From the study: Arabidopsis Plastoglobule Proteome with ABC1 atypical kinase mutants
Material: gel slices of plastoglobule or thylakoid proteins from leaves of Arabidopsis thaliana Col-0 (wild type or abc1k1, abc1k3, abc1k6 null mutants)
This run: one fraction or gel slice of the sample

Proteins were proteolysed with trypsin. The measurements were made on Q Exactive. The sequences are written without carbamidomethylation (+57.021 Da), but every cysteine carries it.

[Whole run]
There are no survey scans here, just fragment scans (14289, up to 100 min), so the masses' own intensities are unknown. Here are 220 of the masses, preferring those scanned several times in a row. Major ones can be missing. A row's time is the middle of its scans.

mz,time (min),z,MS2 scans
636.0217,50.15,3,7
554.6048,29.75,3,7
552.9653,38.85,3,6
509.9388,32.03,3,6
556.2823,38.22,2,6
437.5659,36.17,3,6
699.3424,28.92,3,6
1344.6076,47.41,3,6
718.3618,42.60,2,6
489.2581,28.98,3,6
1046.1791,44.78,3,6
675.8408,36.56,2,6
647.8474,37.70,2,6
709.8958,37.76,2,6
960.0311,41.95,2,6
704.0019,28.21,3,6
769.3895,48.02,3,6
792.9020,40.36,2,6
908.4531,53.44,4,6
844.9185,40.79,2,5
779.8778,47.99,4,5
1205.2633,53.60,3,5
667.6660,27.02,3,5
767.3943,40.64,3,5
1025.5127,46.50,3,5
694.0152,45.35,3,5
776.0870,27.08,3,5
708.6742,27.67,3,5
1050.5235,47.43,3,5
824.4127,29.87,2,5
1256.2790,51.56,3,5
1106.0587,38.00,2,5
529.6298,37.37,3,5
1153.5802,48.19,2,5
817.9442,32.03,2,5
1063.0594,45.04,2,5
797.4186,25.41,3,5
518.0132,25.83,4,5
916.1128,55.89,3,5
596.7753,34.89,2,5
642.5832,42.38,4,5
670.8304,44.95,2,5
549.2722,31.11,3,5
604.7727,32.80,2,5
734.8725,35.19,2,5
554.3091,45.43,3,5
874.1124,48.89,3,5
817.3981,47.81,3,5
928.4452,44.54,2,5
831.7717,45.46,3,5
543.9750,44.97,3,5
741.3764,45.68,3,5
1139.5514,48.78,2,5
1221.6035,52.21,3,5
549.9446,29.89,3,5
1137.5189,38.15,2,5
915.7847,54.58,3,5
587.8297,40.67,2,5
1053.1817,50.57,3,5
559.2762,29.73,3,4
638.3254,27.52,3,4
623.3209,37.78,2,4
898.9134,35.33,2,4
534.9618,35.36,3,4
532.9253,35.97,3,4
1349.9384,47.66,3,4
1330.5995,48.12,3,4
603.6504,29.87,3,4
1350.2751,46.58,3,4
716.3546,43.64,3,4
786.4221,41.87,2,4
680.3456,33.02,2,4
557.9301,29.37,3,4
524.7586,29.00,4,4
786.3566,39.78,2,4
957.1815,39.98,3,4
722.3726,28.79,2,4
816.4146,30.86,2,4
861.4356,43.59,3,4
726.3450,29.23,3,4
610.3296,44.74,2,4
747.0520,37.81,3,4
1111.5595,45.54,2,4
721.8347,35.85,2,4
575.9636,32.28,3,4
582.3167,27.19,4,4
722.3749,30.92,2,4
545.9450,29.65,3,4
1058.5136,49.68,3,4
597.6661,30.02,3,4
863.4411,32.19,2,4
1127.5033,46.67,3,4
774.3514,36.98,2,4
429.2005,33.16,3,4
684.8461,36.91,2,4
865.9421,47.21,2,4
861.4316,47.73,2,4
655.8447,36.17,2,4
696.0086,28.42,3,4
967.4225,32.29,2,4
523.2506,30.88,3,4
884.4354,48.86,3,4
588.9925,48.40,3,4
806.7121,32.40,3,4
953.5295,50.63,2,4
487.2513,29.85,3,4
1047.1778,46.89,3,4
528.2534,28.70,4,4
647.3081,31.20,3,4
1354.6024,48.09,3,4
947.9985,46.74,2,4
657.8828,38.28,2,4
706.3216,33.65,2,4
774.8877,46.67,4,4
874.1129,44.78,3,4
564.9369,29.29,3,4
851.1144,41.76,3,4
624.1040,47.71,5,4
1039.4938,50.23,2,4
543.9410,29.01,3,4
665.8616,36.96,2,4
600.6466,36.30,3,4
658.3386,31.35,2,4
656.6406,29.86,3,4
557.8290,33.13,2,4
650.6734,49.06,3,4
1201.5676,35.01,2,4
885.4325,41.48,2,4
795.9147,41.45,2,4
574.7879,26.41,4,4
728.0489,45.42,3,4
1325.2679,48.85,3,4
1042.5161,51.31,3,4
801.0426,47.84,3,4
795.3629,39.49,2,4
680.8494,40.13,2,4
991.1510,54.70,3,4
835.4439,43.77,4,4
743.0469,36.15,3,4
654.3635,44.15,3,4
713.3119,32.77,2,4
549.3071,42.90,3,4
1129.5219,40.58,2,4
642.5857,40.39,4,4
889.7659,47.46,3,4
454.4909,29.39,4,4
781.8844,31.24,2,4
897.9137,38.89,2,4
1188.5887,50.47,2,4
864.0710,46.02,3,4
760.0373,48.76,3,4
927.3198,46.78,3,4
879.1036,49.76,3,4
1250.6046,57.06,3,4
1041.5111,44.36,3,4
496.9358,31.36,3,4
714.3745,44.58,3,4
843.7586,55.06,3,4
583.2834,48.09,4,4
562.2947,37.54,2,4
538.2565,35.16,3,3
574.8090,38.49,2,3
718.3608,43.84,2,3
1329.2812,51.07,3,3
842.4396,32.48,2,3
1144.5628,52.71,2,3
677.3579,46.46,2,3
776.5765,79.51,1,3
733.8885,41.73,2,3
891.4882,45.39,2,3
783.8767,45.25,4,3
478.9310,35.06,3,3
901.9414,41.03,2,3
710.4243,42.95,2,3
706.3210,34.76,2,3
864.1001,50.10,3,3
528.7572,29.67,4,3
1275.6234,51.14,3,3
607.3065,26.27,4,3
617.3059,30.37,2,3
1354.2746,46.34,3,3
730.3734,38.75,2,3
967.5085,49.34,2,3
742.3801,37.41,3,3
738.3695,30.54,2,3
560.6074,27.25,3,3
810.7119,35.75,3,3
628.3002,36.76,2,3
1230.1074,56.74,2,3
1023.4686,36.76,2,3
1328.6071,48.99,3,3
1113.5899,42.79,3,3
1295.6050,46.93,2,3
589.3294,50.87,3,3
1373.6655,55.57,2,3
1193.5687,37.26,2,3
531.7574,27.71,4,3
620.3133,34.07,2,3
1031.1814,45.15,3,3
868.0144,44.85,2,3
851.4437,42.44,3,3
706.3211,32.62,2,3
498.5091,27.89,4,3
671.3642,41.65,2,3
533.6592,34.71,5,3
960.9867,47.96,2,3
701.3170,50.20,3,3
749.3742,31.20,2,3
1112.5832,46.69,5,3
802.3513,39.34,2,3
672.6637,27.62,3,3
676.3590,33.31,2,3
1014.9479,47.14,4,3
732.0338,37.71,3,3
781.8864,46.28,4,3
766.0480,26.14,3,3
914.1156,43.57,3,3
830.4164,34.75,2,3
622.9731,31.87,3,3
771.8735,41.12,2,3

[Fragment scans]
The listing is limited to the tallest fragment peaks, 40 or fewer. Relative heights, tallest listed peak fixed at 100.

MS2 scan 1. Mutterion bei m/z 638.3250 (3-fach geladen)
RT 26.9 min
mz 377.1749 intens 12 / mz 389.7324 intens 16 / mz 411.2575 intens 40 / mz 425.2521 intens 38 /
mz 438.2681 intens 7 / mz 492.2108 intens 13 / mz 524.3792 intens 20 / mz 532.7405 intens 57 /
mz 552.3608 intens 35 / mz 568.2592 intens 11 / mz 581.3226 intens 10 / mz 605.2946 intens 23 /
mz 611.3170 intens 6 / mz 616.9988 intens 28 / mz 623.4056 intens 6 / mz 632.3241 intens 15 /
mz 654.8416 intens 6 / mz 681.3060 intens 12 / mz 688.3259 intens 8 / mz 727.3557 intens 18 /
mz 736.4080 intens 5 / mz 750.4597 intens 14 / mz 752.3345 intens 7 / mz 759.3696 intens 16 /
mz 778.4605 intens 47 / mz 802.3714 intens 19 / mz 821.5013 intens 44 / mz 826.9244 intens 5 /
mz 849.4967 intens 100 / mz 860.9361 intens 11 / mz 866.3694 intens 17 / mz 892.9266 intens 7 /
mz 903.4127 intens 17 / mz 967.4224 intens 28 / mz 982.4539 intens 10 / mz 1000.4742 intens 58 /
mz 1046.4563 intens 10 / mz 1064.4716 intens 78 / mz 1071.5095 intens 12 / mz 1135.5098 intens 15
Hits:
- RKPGLPEAPTNM(+15.99)LDDSR (0.99)
Source protein: Transmembrane protein (AXX17_At3g50660, A0A178VDT3)
Peak annotations:
ion	m/z
y3	377.1749
b7^2	389.7324
b8^2	425.2521
y4	492.2108
y9^2	532.7405
b5	552.3608
y10^2	568.2592
b11^2	581.3226
y5	605.2946
parent-18^3	632.3241
b12^2	654.8416
y12^2	681.3060
y6-64	688.3259
a7	750.4597
y6	752.3345
b7	778.4605
y7-64	802.3714
a8	821.5013
b8	849.4967
y7	866.3694
y8	967.4224
y9-64	1000.4742
y9-18	1046.4563
y9	1064.4716
y10-64	1071.5095
y10	1135.5098

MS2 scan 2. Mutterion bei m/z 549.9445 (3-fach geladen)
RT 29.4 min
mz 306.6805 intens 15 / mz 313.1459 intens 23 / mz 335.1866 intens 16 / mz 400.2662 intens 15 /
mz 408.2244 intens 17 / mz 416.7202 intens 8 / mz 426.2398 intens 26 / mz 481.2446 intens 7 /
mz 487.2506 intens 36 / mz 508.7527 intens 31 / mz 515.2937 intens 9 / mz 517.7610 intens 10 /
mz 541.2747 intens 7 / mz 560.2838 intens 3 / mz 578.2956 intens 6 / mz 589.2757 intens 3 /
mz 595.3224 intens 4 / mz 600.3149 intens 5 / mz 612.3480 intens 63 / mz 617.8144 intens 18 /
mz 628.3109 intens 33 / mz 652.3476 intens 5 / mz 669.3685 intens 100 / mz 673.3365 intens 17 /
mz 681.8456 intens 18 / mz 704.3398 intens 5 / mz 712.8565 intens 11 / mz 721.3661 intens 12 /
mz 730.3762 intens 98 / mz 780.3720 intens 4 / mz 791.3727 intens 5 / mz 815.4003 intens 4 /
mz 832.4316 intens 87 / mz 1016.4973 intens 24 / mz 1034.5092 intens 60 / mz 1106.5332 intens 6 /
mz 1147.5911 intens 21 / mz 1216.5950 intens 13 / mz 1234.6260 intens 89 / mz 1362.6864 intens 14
Hits:
- STPQSIW(+15.99)YGPDRPK (0.90)
Source protein: Chlorophyll a-b binding protein 2.2, chloroplastic (LHCB2.2, Q9S7J7) (or a close relative)
Peak annotations:
ion	m/z
y5^2	306.6805
y6^2	335.1866
y3	400.2662
y7^2	416.7202
y12^3	487.2506
y8-18^2	508.7527
y4	515.2937
y8^2	517.7610
y5-17	595.3224
y5	612.3480
y10^2	617.8144
internal PQSIW(+15.99)	628.3109
y6-17	652.3476
y6	669.3685
y11-17^2	673.3365
y11^2	681.8456
y12-18^2	721.3661
y12^2	730.3762
internal PQSIW(+15.99)Y	791.3727
y7-17	815.4003
y7	832.4316
y8-18	1016.4973
y8	1034.5092
y9	1147.5911
y10	1234.6260
y11	1362.6864

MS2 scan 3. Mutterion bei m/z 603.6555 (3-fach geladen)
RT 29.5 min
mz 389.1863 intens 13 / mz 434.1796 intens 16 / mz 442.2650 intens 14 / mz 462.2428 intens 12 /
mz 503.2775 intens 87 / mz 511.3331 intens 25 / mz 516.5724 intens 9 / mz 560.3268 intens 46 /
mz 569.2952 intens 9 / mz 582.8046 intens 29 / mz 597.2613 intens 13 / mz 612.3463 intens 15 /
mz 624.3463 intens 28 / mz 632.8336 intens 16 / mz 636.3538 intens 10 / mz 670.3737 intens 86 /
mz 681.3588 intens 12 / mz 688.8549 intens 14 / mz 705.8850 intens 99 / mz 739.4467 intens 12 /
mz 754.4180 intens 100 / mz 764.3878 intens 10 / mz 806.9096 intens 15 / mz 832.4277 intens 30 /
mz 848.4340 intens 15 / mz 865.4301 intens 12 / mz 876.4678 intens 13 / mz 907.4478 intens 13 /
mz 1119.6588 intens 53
Hits:
- AETPAGYPCIRPIHVK (0.90)
Source protein: Germin-like protein subfamily 3 member 1 (GLP1, P94040)
Peak annotations:
ion	m/z
internal PAGY	389.1863
y8-17^2	503.2775
y9^2	560.3268
y11^2	670.3737
y12^2	705.8850
y13^2	754.4180
y9	1119.6588

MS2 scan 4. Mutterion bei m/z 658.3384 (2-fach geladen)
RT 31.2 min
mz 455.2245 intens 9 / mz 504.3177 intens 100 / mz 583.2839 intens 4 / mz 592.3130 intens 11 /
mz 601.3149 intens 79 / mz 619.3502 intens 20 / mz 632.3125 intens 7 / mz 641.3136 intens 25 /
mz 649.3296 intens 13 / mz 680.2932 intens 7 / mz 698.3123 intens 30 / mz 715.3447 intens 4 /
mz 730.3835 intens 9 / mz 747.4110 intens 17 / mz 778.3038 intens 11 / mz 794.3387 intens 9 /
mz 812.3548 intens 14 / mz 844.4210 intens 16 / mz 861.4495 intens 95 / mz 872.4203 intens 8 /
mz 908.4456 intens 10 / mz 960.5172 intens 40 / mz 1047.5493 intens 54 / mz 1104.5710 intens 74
Hits:
- NPGSVNQDPIFK (0.99)
Source protein: Chlorophyll a-b binding protein 4, chloroplastic (LHCA4, P27521)
Peak annotations:
ion	m/z
b5	455.2245
y4	504.3177
internal PGSVNQ	583.2839
y11-18^2	592.3130
y11^2	601.3149
y5	619.3502
parent-18^2	649.3296
y6-17	730.3835
y6	747.4110
b8-18	794.3387
b8	812.3548
y7-17	844.4210
y7	861.4495
y8	960.5172
y9	1047.5493
y10	1104.5710

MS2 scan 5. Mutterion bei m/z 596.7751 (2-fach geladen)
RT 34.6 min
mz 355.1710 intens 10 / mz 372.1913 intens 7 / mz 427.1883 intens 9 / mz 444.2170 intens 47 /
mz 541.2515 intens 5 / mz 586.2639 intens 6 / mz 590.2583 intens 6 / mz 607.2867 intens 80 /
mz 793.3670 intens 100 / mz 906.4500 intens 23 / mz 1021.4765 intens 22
Hits:
- GNDLWYGPDR (0.99)
Source protein: Chlorophyll a-b binding protein 3, chloroplastic (LHCB3, Q9S7M0)
Peak annotations:
ion	m/z
y4	444.2170
b5	586.2639
y5-17	590.2583
y5	607.2867
y6	793.3670
y7	906.4500
y8	1021.4765

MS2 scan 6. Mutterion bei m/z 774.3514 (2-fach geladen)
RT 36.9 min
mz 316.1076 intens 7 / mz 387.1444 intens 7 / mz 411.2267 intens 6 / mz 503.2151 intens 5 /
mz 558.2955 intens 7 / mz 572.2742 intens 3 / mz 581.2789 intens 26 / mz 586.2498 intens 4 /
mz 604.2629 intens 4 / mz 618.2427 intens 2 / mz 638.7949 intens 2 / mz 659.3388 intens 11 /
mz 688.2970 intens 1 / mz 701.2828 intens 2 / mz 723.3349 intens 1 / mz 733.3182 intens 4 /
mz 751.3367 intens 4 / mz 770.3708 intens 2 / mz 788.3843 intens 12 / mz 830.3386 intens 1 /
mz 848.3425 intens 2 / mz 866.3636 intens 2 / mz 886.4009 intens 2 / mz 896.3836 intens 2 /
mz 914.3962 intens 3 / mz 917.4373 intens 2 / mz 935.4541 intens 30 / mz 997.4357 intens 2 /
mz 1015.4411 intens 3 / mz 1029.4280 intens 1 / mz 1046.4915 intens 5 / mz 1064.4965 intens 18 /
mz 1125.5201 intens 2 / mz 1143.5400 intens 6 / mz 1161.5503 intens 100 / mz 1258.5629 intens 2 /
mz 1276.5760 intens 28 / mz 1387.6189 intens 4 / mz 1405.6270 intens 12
Hits:
- AAEDPEFETFYTK (0.99)
Source protein: Photosystem II D2 protein (psbD, P56761)
Peak annotations:
ion	m/z
y3	411.2267
internal PEFE	503.2151
y4	558.2955
y9-18^2	572.2742
y9^2	581.2789
internal PEFET	604.2629
y10^2	638.7949
y5	659.3388
internal PEFETF	751.3367
y6-18	770.3708
y6	788.3843
y7-18	917.4373
y7	935.4541
y8-18	1046.4915
y8	1064.4965
y9-18	1143.5400
y9	1161.5503
y10-18	1258.5629
y10	1276.5760
y11-18	1387.6189
y11	1405.6270

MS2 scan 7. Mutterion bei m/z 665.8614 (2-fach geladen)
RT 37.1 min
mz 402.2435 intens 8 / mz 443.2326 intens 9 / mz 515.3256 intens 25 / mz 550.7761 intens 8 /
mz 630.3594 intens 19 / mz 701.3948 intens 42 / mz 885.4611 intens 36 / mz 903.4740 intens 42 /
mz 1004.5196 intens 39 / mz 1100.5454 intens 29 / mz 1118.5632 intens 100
Hits:
- VINTW(+15.99)ADIINR (0.90)
Source protein: Photosystem II protein D1 (psbA, P83755)
Peak annotations:
ion	m/z
y3	402.2435
y7-18^2	443.2326
y4	515.3256
y9-18^2	550.7761
y5	630.3594
y6	701.3948
y7-18	885.4611
y7	903.4740
y8	1004.5196
y9-18	1100.5454
y9	1118.5632

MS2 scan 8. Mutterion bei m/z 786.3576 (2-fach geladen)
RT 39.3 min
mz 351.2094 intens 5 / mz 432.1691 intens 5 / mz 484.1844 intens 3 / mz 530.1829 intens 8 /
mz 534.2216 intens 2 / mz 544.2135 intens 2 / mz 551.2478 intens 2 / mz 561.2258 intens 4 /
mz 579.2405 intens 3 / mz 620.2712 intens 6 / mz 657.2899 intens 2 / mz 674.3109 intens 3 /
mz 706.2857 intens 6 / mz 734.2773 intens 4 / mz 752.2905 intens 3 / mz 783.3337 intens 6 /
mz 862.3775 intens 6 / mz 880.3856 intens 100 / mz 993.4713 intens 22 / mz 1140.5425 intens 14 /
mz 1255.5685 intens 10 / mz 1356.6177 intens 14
Hits:
- TNTDFLPYN(-17.03)GDGFK (0.70)
- something else (0.30)
Source protein: Oxygen-evolving enhancer protein 2-1, chloroplastic (PSBP1, Q42029), if the peptide is right
Peak annotations:
ion	m/z
b4	432.1691
a5	551.2478
b5-18	561.2258
b5	579.2405
y6	620.2712
b6-18	674.3109
y7	783.3337
y8-18	862.3775
y8	880.3856
y9	993.4713
y10	1140.5425
y11	1255.5685
y12	1356.6177

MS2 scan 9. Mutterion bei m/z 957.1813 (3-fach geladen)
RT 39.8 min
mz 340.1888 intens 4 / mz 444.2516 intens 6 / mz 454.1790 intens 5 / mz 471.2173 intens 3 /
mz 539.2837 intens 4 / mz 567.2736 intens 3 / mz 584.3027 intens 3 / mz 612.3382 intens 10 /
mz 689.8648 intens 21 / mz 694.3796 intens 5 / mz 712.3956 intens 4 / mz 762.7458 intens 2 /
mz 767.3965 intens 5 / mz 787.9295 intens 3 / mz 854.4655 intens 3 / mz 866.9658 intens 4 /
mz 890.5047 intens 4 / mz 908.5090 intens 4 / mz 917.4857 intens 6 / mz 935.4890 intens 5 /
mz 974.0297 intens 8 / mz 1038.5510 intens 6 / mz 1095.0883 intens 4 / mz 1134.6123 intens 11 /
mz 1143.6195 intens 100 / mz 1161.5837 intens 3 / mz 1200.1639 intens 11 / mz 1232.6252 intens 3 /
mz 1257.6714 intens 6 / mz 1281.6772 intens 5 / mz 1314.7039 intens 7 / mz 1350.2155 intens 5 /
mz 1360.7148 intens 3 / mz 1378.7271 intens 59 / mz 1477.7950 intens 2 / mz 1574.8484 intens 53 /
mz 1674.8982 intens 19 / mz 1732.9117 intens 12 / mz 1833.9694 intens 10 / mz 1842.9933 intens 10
Hits:
- GLANDLPLELTGTPVPPSKDIEPAPEAK (0.99)
Source protein: Allene oxide cyclase 2, chloroplastic (AOC2, Q9LS02)
Peak annotations:
ion	m/z
internal PLE	340.1888
y4	444.2516
b5	471.2173
b6-17	567.2736
b6	584.3027
y6	612.3382
y13^2	689.8648
y15^2	787.9295
y8	854.4655
y17^2	866.9658
y18^2	917.4857
y19^2	974.0297
y20^2	1038.5510
y21^2	1095.0883
y22-18^2	1134.6123
y22^2	1143.6195
y23^2	1200.1639
y24^2	1257.6714
y12	1281.6772
y25^2	1314.7039
y26^2	1350.2155
y13-18	1360.7148
y13	1378.7271
y14	1477.7950
y15	1574.8484
y17	1732.9117
y18	1833.9694

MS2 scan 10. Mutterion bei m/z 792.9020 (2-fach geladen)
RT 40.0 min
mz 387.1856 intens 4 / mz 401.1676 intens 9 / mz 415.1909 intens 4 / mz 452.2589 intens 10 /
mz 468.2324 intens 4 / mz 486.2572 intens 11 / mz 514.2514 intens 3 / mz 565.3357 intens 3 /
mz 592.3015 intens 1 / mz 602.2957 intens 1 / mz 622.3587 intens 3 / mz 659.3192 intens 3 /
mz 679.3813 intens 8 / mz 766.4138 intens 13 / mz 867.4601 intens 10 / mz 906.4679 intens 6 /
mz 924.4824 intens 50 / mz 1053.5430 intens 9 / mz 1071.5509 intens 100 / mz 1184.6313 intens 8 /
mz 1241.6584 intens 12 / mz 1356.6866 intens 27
Hits:
- VEDGIFGTSGGIGFTK (0.99)
Source protein: Photosystem II 22 kDa protein, chloroplastic (PSBS, Q9XF91)
Peak annotations:
ion	m/z
b4	401.1676
a5	486.2572
b5	514.2514
y5	565.3357
y6	622.3587
y7	679.3813
y8	766.4138
y9	867.4601
y10-18	906.4679
y10	924.4824
y11-18	1053.5430
y11	1071.5509
y12	1184.6313
y13	1241.6584
y14	1356.6866

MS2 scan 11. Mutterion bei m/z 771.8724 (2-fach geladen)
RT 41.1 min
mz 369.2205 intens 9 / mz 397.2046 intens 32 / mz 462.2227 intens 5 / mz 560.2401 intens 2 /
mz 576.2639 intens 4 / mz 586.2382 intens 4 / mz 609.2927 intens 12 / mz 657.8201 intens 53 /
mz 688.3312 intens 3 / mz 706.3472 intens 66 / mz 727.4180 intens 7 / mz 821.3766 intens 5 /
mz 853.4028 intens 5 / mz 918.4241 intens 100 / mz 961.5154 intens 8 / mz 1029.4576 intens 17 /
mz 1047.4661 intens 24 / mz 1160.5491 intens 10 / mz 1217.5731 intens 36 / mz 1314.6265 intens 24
Hits:
- DLPGLEPDPFEGEK (0.99)
Source protein: hypothetical protein (AT9943_LOCUS5426, A0A7G2E4E8)
Peak annotations:
ion	m/z
y4	462.2227
internal PFEGE	560.2401
y5	609.2927
y12^2	657.8201
y6-18	688.3312
y6	706.3472
y7	821.3766
y8	918.4241
y9-18	1029.4576
y9	1047.4661
y10	1160.5491
y11	1217.5731
y12	1314.6265

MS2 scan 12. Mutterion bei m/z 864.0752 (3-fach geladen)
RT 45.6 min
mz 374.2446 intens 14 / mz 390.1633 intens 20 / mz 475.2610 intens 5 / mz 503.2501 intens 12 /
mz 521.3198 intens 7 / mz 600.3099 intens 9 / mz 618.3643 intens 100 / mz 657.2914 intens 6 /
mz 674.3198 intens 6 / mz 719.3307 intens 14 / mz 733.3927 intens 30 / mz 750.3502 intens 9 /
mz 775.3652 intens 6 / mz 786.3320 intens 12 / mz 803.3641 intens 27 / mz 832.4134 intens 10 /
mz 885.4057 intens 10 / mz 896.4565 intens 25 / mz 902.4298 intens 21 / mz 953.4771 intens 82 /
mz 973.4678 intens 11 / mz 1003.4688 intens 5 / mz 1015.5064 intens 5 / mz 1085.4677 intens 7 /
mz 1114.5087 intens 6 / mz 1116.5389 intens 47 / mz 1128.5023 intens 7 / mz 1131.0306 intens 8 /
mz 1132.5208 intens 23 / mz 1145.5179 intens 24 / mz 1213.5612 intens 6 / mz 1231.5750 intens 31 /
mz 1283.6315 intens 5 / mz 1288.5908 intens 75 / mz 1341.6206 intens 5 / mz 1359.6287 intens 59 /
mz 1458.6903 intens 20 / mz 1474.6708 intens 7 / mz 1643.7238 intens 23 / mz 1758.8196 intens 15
Hits:
- SEIPEYLNGEVAGDYGYDPFGLGK (0.99)
Source protein: Chlorophyll a-b binding protein CP26, chloroplastic (LHCB5, Q9XF89)
Peak annotations:
ion	m/z
y4	374.2446
internal IPEY	503.2501
y6	618.3643
internal PEYLNG	674.3198
b6	719.3307
y7	733.3927
b7	832.4134
y8	896.4565
y9	953.4771
b9	1003.4688
b10-18	1114.5087
y10	1116.5389
y21^2	1131.0306
b10	1132.5208
b11-18	1213.5612
b11	1231.5750
y12	1288.5908
b13-18	1341.6206
y14	1458.6903
b14	1474.6708
y17	1758.8196

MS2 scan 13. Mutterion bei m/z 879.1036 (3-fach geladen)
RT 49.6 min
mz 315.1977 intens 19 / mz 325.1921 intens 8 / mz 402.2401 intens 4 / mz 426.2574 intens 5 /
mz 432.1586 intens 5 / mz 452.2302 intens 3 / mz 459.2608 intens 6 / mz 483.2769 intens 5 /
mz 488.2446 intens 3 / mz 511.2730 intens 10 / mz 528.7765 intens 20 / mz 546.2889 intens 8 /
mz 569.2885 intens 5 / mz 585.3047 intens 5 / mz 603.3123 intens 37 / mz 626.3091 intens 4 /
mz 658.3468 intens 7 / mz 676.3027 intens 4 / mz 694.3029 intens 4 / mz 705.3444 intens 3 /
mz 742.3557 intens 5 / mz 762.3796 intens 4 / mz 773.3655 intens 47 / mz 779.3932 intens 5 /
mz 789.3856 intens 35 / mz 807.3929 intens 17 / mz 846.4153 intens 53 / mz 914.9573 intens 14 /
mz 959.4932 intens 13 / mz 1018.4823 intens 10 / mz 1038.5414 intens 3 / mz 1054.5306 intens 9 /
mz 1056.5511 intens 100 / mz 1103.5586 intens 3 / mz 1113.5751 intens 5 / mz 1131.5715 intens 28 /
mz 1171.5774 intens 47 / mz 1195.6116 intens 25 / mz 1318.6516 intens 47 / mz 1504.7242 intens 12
Hits:
- LTGTDVGYPGGLWFDPLGWGSGSPAK (0.99)
Source protein: Photosystem I chlorophyll a/b-binding protein 2, chloroplastic (LHCA2, Q9SYW8)
Peak annotations:
ion	m/z
y3	315.1977
y4	402.2401
y5	459.2608
b5	488.2446
y11^2	528.7765
y6	546.2889
b6-18	569.2885
y7-18	585.3047
y7	603.3123
b7-18	626.3091
a8	779.3932
y8	789.3856
b8	807.3929
y9	846.4153
y18^2	914.9573
y10	959.4932
b11	1018.4823
y11-18	1038.5414
y11	1056.5511
b12-18	1113.5751
b12	1131.5715
y12	1171.5774
y13	1318.6516
y14	1504.7242

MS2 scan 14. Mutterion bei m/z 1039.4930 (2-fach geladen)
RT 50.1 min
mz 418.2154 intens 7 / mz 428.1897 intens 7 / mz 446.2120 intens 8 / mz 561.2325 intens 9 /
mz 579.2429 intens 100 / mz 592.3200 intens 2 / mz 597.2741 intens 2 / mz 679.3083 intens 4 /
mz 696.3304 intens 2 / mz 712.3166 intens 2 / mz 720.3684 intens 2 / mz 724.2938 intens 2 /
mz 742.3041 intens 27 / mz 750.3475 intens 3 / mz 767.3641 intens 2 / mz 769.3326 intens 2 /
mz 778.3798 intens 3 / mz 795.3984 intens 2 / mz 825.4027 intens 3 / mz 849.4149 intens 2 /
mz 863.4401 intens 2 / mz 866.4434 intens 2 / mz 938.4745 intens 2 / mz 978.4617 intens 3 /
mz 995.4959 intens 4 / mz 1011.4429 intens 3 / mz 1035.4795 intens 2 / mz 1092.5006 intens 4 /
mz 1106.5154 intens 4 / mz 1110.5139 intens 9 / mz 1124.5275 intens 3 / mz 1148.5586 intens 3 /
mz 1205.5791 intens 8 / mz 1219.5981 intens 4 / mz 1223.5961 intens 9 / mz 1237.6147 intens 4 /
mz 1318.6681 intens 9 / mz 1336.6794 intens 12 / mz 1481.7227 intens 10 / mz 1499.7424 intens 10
Hits:
- VAGNGPLGEAEDLLYPGGSFD (0.90)
Source protein: Chlorophyll a-b binding protein 2, chloroplastic (LHCB1.1, P0CJ48) (or a close relative)
Peak annotations:
ion	m/z
y6-18	561.2325
y6	579.2429
b7-17	592.3200
y7-18	724.2938
y7	742.3041
b9-17	778.3798
b9	795.3984
b10-17	849.4149
b10	866.4434
b11-17	978.4617
b11	995.4959
b12-18	1092.5006
b12	1110.5139
b13-18	1205.5791
b13	1223.5961
b14-18	1318.6681
b14	1336.6794
b15-18	1481.7227
b15	1499.7424

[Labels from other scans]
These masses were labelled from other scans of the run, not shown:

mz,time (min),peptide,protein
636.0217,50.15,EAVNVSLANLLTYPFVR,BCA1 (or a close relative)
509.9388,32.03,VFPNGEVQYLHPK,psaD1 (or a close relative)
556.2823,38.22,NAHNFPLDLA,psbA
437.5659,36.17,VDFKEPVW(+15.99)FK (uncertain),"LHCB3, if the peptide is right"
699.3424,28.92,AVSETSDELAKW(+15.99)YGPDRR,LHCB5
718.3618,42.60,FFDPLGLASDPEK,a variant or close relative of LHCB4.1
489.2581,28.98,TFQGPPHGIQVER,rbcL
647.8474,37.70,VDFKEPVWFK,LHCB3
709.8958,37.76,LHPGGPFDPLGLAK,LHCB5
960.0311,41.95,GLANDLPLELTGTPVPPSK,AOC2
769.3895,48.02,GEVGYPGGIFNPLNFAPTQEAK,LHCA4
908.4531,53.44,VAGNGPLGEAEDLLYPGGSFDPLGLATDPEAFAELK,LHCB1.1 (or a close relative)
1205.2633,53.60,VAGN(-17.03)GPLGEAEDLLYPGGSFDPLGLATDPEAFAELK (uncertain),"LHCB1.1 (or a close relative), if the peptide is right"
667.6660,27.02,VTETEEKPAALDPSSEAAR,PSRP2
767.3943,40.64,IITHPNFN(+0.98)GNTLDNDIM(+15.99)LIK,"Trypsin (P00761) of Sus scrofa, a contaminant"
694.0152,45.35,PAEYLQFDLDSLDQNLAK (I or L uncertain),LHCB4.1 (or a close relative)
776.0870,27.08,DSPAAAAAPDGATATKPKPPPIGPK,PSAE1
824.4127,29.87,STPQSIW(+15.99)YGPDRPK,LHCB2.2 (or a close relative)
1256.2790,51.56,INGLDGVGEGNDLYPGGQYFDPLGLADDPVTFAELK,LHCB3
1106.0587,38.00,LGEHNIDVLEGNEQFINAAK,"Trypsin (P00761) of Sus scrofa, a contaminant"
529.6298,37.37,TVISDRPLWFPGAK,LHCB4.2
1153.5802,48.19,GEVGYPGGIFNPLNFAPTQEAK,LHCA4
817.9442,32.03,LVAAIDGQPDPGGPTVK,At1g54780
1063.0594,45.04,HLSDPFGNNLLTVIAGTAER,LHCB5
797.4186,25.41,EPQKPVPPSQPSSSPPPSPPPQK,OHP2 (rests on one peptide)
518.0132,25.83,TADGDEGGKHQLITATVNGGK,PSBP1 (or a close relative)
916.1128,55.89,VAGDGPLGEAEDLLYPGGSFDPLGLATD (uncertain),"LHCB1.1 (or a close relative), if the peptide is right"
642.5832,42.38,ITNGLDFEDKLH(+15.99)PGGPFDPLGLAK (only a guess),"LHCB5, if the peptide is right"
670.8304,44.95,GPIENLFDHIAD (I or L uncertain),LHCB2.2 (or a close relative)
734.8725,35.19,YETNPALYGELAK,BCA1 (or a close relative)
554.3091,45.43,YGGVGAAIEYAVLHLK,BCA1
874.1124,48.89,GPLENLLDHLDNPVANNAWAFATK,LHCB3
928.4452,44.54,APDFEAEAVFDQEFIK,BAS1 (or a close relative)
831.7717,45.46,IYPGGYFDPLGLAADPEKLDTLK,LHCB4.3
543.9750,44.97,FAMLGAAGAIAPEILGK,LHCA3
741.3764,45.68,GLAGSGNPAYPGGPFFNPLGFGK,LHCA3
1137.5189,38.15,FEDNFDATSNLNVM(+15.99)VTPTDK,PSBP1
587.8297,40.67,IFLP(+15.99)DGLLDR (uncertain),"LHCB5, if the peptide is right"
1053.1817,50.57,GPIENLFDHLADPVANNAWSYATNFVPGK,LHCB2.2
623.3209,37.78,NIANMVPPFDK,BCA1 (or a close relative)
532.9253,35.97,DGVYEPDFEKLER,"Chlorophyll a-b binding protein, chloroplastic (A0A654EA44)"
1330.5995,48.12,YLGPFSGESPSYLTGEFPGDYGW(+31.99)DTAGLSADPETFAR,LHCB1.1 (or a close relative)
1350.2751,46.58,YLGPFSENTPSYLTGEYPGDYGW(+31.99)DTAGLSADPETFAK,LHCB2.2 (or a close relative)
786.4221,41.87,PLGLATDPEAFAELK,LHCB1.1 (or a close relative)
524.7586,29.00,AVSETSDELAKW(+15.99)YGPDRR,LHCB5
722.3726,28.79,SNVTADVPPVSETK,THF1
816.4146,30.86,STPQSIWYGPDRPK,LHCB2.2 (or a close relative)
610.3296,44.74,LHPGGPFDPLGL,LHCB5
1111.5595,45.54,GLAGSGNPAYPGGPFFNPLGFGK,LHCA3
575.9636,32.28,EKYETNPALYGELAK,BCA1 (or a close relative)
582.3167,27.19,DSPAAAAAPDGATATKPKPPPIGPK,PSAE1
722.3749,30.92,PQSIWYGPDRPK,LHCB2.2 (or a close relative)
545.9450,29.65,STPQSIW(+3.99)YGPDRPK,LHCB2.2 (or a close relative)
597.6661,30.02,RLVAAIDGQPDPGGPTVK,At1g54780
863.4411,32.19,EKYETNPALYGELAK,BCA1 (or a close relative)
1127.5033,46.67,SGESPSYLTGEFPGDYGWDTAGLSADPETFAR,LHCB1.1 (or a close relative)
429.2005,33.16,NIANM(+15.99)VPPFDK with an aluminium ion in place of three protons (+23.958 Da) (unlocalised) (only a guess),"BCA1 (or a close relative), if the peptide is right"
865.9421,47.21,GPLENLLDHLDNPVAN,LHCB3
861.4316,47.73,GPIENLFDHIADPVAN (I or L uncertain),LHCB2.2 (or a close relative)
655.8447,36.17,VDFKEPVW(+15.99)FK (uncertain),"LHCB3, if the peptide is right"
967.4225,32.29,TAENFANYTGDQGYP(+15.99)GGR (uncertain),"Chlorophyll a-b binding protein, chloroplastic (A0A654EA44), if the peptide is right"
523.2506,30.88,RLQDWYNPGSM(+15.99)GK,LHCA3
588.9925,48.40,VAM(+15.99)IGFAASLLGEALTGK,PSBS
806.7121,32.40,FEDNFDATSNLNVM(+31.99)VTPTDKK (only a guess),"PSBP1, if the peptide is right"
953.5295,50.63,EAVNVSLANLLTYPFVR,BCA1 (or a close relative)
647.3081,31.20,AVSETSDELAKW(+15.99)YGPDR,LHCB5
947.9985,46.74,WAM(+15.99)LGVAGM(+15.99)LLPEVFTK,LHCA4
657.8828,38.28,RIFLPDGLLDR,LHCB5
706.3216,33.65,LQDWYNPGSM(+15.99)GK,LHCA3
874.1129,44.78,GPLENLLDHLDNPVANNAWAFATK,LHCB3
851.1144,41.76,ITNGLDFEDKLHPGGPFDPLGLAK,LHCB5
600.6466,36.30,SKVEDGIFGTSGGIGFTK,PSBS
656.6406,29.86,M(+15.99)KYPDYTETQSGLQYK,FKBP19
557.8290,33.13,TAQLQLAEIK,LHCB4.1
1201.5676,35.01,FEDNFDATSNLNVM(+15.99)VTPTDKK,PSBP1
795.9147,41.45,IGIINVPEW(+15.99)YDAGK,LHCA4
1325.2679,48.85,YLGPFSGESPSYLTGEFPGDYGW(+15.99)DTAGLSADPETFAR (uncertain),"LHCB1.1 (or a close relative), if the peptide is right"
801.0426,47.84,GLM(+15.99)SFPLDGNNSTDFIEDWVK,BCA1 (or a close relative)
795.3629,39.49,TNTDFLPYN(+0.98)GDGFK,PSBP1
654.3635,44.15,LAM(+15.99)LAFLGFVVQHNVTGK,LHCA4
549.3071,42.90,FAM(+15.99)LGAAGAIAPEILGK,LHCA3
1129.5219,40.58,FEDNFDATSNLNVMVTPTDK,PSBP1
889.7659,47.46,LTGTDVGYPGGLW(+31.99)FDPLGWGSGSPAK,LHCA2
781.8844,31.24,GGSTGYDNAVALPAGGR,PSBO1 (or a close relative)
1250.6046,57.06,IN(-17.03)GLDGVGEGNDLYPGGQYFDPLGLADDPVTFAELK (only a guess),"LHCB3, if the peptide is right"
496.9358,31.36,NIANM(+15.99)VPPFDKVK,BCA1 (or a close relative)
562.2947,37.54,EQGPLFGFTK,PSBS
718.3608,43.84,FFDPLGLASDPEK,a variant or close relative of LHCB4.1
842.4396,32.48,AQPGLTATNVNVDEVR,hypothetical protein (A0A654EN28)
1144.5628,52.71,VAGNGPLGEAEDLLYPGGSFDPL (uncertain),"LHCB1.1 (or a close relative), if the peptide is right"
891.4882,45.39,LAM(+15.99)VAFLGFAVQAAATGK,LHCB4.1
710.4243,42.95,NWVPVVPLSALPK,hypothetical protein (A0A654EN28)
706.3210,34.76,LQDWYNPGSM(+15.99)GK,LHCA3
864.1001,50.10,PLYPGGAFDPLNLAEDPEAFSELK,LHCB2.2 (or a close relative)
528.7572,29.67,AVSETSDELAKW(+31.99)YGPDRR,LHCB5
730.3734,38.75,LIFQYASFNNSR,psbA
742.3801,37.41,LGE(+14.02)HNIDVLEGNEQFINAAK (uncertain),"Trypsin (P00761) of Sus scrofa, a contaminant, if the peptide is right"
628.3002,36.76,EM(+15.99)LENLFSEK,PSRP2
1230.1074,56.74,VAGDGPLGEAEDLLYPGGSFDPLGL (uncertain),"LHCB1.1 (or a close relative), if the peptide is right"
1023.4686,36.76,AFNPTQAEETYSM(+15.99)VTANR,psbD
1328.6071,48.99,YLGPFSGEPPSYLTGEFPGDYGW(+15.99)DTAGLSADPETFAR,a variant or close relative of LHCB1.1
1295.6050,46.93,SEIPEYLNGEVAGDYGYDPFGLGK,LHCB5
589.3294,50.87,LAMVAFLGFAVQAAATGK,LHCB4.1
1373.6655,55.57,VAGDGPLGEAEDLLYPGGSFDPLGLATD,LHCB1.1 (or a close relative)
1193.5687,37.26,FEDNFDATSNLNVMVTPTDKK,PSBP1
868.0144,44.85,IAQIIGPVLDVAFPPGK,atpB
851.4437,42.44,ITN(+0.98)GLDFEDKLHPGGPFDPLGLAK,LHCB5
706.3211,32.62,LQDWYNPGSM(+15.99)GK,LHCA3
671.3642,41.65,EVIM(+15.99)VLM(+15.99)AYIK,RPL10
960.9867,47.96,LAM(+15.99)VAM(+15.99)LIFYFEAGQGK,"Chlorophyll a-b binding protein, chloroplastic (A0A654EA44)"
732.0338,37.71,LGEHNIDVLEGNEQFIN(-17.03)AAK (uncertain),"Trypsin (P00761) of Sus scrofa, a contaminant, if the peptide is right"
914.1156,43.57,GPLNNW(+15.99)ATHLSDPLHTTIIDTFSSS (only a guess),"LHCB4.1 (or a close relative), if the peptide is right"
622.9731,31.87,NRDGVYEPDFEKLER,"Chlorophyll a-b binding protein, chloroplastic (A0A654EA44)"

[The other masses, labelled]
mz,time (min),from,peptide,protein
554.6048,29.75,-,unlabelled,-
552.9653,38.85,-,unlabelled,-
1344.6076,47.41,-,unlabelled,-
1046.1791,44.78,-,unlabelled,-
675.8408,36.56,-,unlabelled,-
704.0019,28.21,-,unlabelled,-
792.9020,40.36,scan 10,VEDGIFGTSGGIGFTK,PSBS
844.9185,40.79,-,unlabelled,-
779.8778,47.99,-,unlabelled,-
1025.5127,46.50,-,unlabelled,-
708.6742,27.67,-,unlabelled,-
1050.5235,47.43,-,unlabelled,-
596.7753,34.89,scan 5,GNDLWYGPDR,LHCB3
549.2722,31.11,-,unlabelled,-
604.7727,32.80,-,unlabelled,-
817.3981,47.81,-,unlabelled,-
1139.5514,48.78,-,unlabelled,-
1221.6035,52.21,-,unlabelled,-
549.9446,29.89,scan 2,STPQSIW(+15.99)YGPDRPK,LHCB2.2 (or a close relative)
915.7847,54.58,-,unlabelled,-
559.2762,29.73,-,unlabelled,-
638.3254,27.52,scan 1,RKPGLPEAPTNM(+15.99)LDDSR,Transmembrane protein (A0A178VDT3)
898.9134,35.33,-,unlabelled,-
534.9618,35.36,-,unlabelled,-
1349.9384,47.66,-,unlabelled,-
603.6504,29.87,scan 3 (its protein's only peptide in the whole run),AETPAGYPCIRPIHVK,GLP1 (rests on one peptide)
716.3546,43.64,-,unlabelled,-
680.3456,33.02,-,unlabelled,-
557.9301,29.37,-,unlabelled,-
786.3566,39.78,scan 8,TNTDFLPYN(-17.03)GDGFK (uncertain),"PSBP1, if the peptide is right"
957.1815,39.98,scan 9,GLANDLPLELTGTPVPPSKDIEPAPEAK,AOC2
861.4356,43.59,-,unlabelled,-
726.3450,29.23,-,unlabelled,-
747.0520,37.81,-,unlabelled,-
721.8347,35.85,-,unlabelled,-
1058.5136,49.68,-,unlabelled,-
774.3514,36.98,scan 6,AAEDPEFETFYTK,psbD
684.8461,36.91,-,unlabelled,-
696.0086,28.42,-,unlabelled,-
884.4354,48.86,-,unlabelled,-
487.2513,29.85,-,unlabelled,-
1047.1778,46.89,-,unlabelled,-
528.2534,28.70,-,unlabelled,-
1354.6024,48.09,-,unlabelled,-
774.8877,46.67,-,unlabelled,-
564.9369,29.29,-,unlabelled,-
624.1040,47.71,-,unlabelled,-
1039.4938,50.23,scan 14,VAGNGPLGEAEDLLYPGGSFD,LHCB1.1 (or a close relative)
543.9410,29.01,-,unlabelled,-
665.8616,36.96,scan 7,VINTW(+15.99)ADIINR,psbA
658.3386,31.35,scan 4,NPGSVNQDPIFK,LHCA4
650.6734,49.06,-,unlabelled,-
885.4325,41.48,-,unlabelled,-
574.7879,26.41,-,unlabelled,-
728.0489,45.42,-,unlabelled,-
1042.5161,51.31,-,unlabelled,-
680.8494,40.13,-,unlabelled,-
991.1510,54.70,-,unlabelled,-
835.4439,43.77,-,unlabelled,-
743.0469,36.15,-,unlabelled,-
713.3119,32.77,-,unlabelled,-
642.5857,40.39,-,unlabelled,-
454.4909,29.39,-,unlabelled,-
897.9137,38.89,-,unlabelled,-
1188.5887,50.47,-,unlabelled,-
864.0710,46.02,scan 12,SEIPEYLNGEVAGDYGYDPFGLGK,LHCB5
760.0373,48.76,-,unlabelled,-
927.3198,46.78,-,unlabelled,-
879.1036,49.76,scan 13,LTGTDVGYPGGLWFDPLGWGSGSPAK,LHCA2
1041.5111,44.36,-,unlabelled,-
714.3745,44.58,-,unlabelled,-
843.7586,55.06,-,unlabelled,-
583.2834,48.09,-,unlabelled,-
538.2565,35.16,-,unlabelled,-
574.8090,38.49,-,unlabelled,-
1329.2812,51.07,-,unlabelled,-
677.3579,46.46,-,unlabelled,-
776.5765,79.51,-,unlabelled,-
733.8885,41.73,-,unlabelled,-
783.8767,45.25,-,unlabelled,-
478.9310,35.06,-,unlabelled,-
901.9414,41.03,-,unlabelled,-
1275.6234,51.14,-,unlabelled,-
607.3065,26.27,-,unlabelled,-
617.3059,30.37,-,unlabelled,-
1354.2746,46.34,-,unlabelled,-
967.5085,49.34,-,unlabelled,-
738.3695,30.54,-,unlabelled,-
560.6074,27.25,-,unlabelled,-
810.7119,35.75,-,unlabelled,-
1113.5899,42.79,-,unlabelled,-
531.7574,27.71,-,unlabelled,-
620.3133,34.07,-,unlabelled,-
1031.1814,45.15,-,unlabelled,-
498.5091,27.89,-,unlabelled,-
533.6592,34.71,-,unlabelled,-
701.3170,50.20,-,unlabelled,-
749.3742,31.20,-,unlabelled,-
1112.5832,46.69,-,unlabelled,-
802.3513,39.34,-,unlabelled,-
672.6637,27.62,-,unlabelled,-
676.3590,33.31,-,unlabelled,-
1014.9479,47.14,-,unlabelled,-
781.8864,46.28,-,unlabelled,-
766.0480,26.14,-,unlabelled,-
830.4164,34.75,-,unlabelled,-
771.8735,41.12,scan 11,DLPGLEPDPFEGEK,hypothetical protein (A0A7G2E4E8)

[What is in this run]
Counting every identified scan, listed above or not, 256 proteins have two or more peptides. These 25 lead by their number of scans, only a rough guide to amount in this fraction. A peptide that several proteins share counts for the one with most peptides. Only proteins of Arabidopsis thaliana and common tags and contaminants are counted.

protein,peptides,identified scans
"Chlorophyll a-b binding protein CP26, chloroplastic (LHCB5, Q9XF89)",55,499
"Chlorophyll a-b binding protein 2, chloroplastic (LHCB1.1, P0CJ48)",63,265
"Trypsin (P00761, Sus scrofa), a common contaminant",17,225
"Chlorophyll a-b binding protein 2.2, chloroplastic (LHCB2.2, Q9S7J7)",35,173
"Oxygen-evolving enhancer protein 2-1, chloroplastic (PSBP1, Q42029)",28,160
"Beta carbonic anhydrase 1, chloroplastic (BCA1, P27140)",29,131
"Photosystem I chlorophyll a/b-binding protein 3-1, chloroplastic (LHCA3, Q9SY97)",14,130
"Chlorophyll a-b binding protein 3, chloroplastic (LHCB3, Q9S7M0)",26,117
"Chlorophyll a-b binding protein CP29.1, chloroplastic (LHCB4.1, Q07473)",22,103
"Chlorophyll a-b binding protein 4, chloroplastic (LHCA4, P27521)",23,93
"Chlorophyll a-b binding protein, chloroplastic (AN1_LOCUS1714, A0A654EA44)",18,81
"Photosystem II 22 kDa protein, chloroplastic (PSBS, Q9XF91)",17,62
"Photosystem I chlorophyll a/b-binding protein 2, chloroplastic (LHCA2, Q9SYW8)",19,52
"Photosystem II protein D1 (psbA, P83755)",9,52
"Photosystem II D2 protein (psbD, P56761)",16,43
"Chlorophyll a-b binding protein CP29.2, chloroplastic (LHCB4.2, Q9XF88)",7,40
"Chlorophyll a-b binding protein CP29.3, chloroplastic (LHCB4.3, Q9S7W1)",16,37
"ATP synthase subunit beta, chloroplastic (atpB, P19366)",17,34
"UPF0603 protein At1g54780, chloroplastic (At1g54780, Q9ZVL6)",12,32
"Oxygen-evolving enhancer protein 1-1, chloroplastic (PSBO1, P23321)",17,29
"2-Cys peroxiredoxin BAS1, chloroplastic (BAS1, Q96291)",11,28
"Keratin, type II cytoskeletal 1 (KRT1, P04264, Homo sapiens), a common contaminant",18,27
"20 kDa chaperonin, chloroplastic (CPN20, O65282)",11,24
"Cytochrome f (petA, P56771)",11,24
"Probable ribose-5-phosphate isomerase 3, chloroplastic (RPI3, Q9S726)",10,24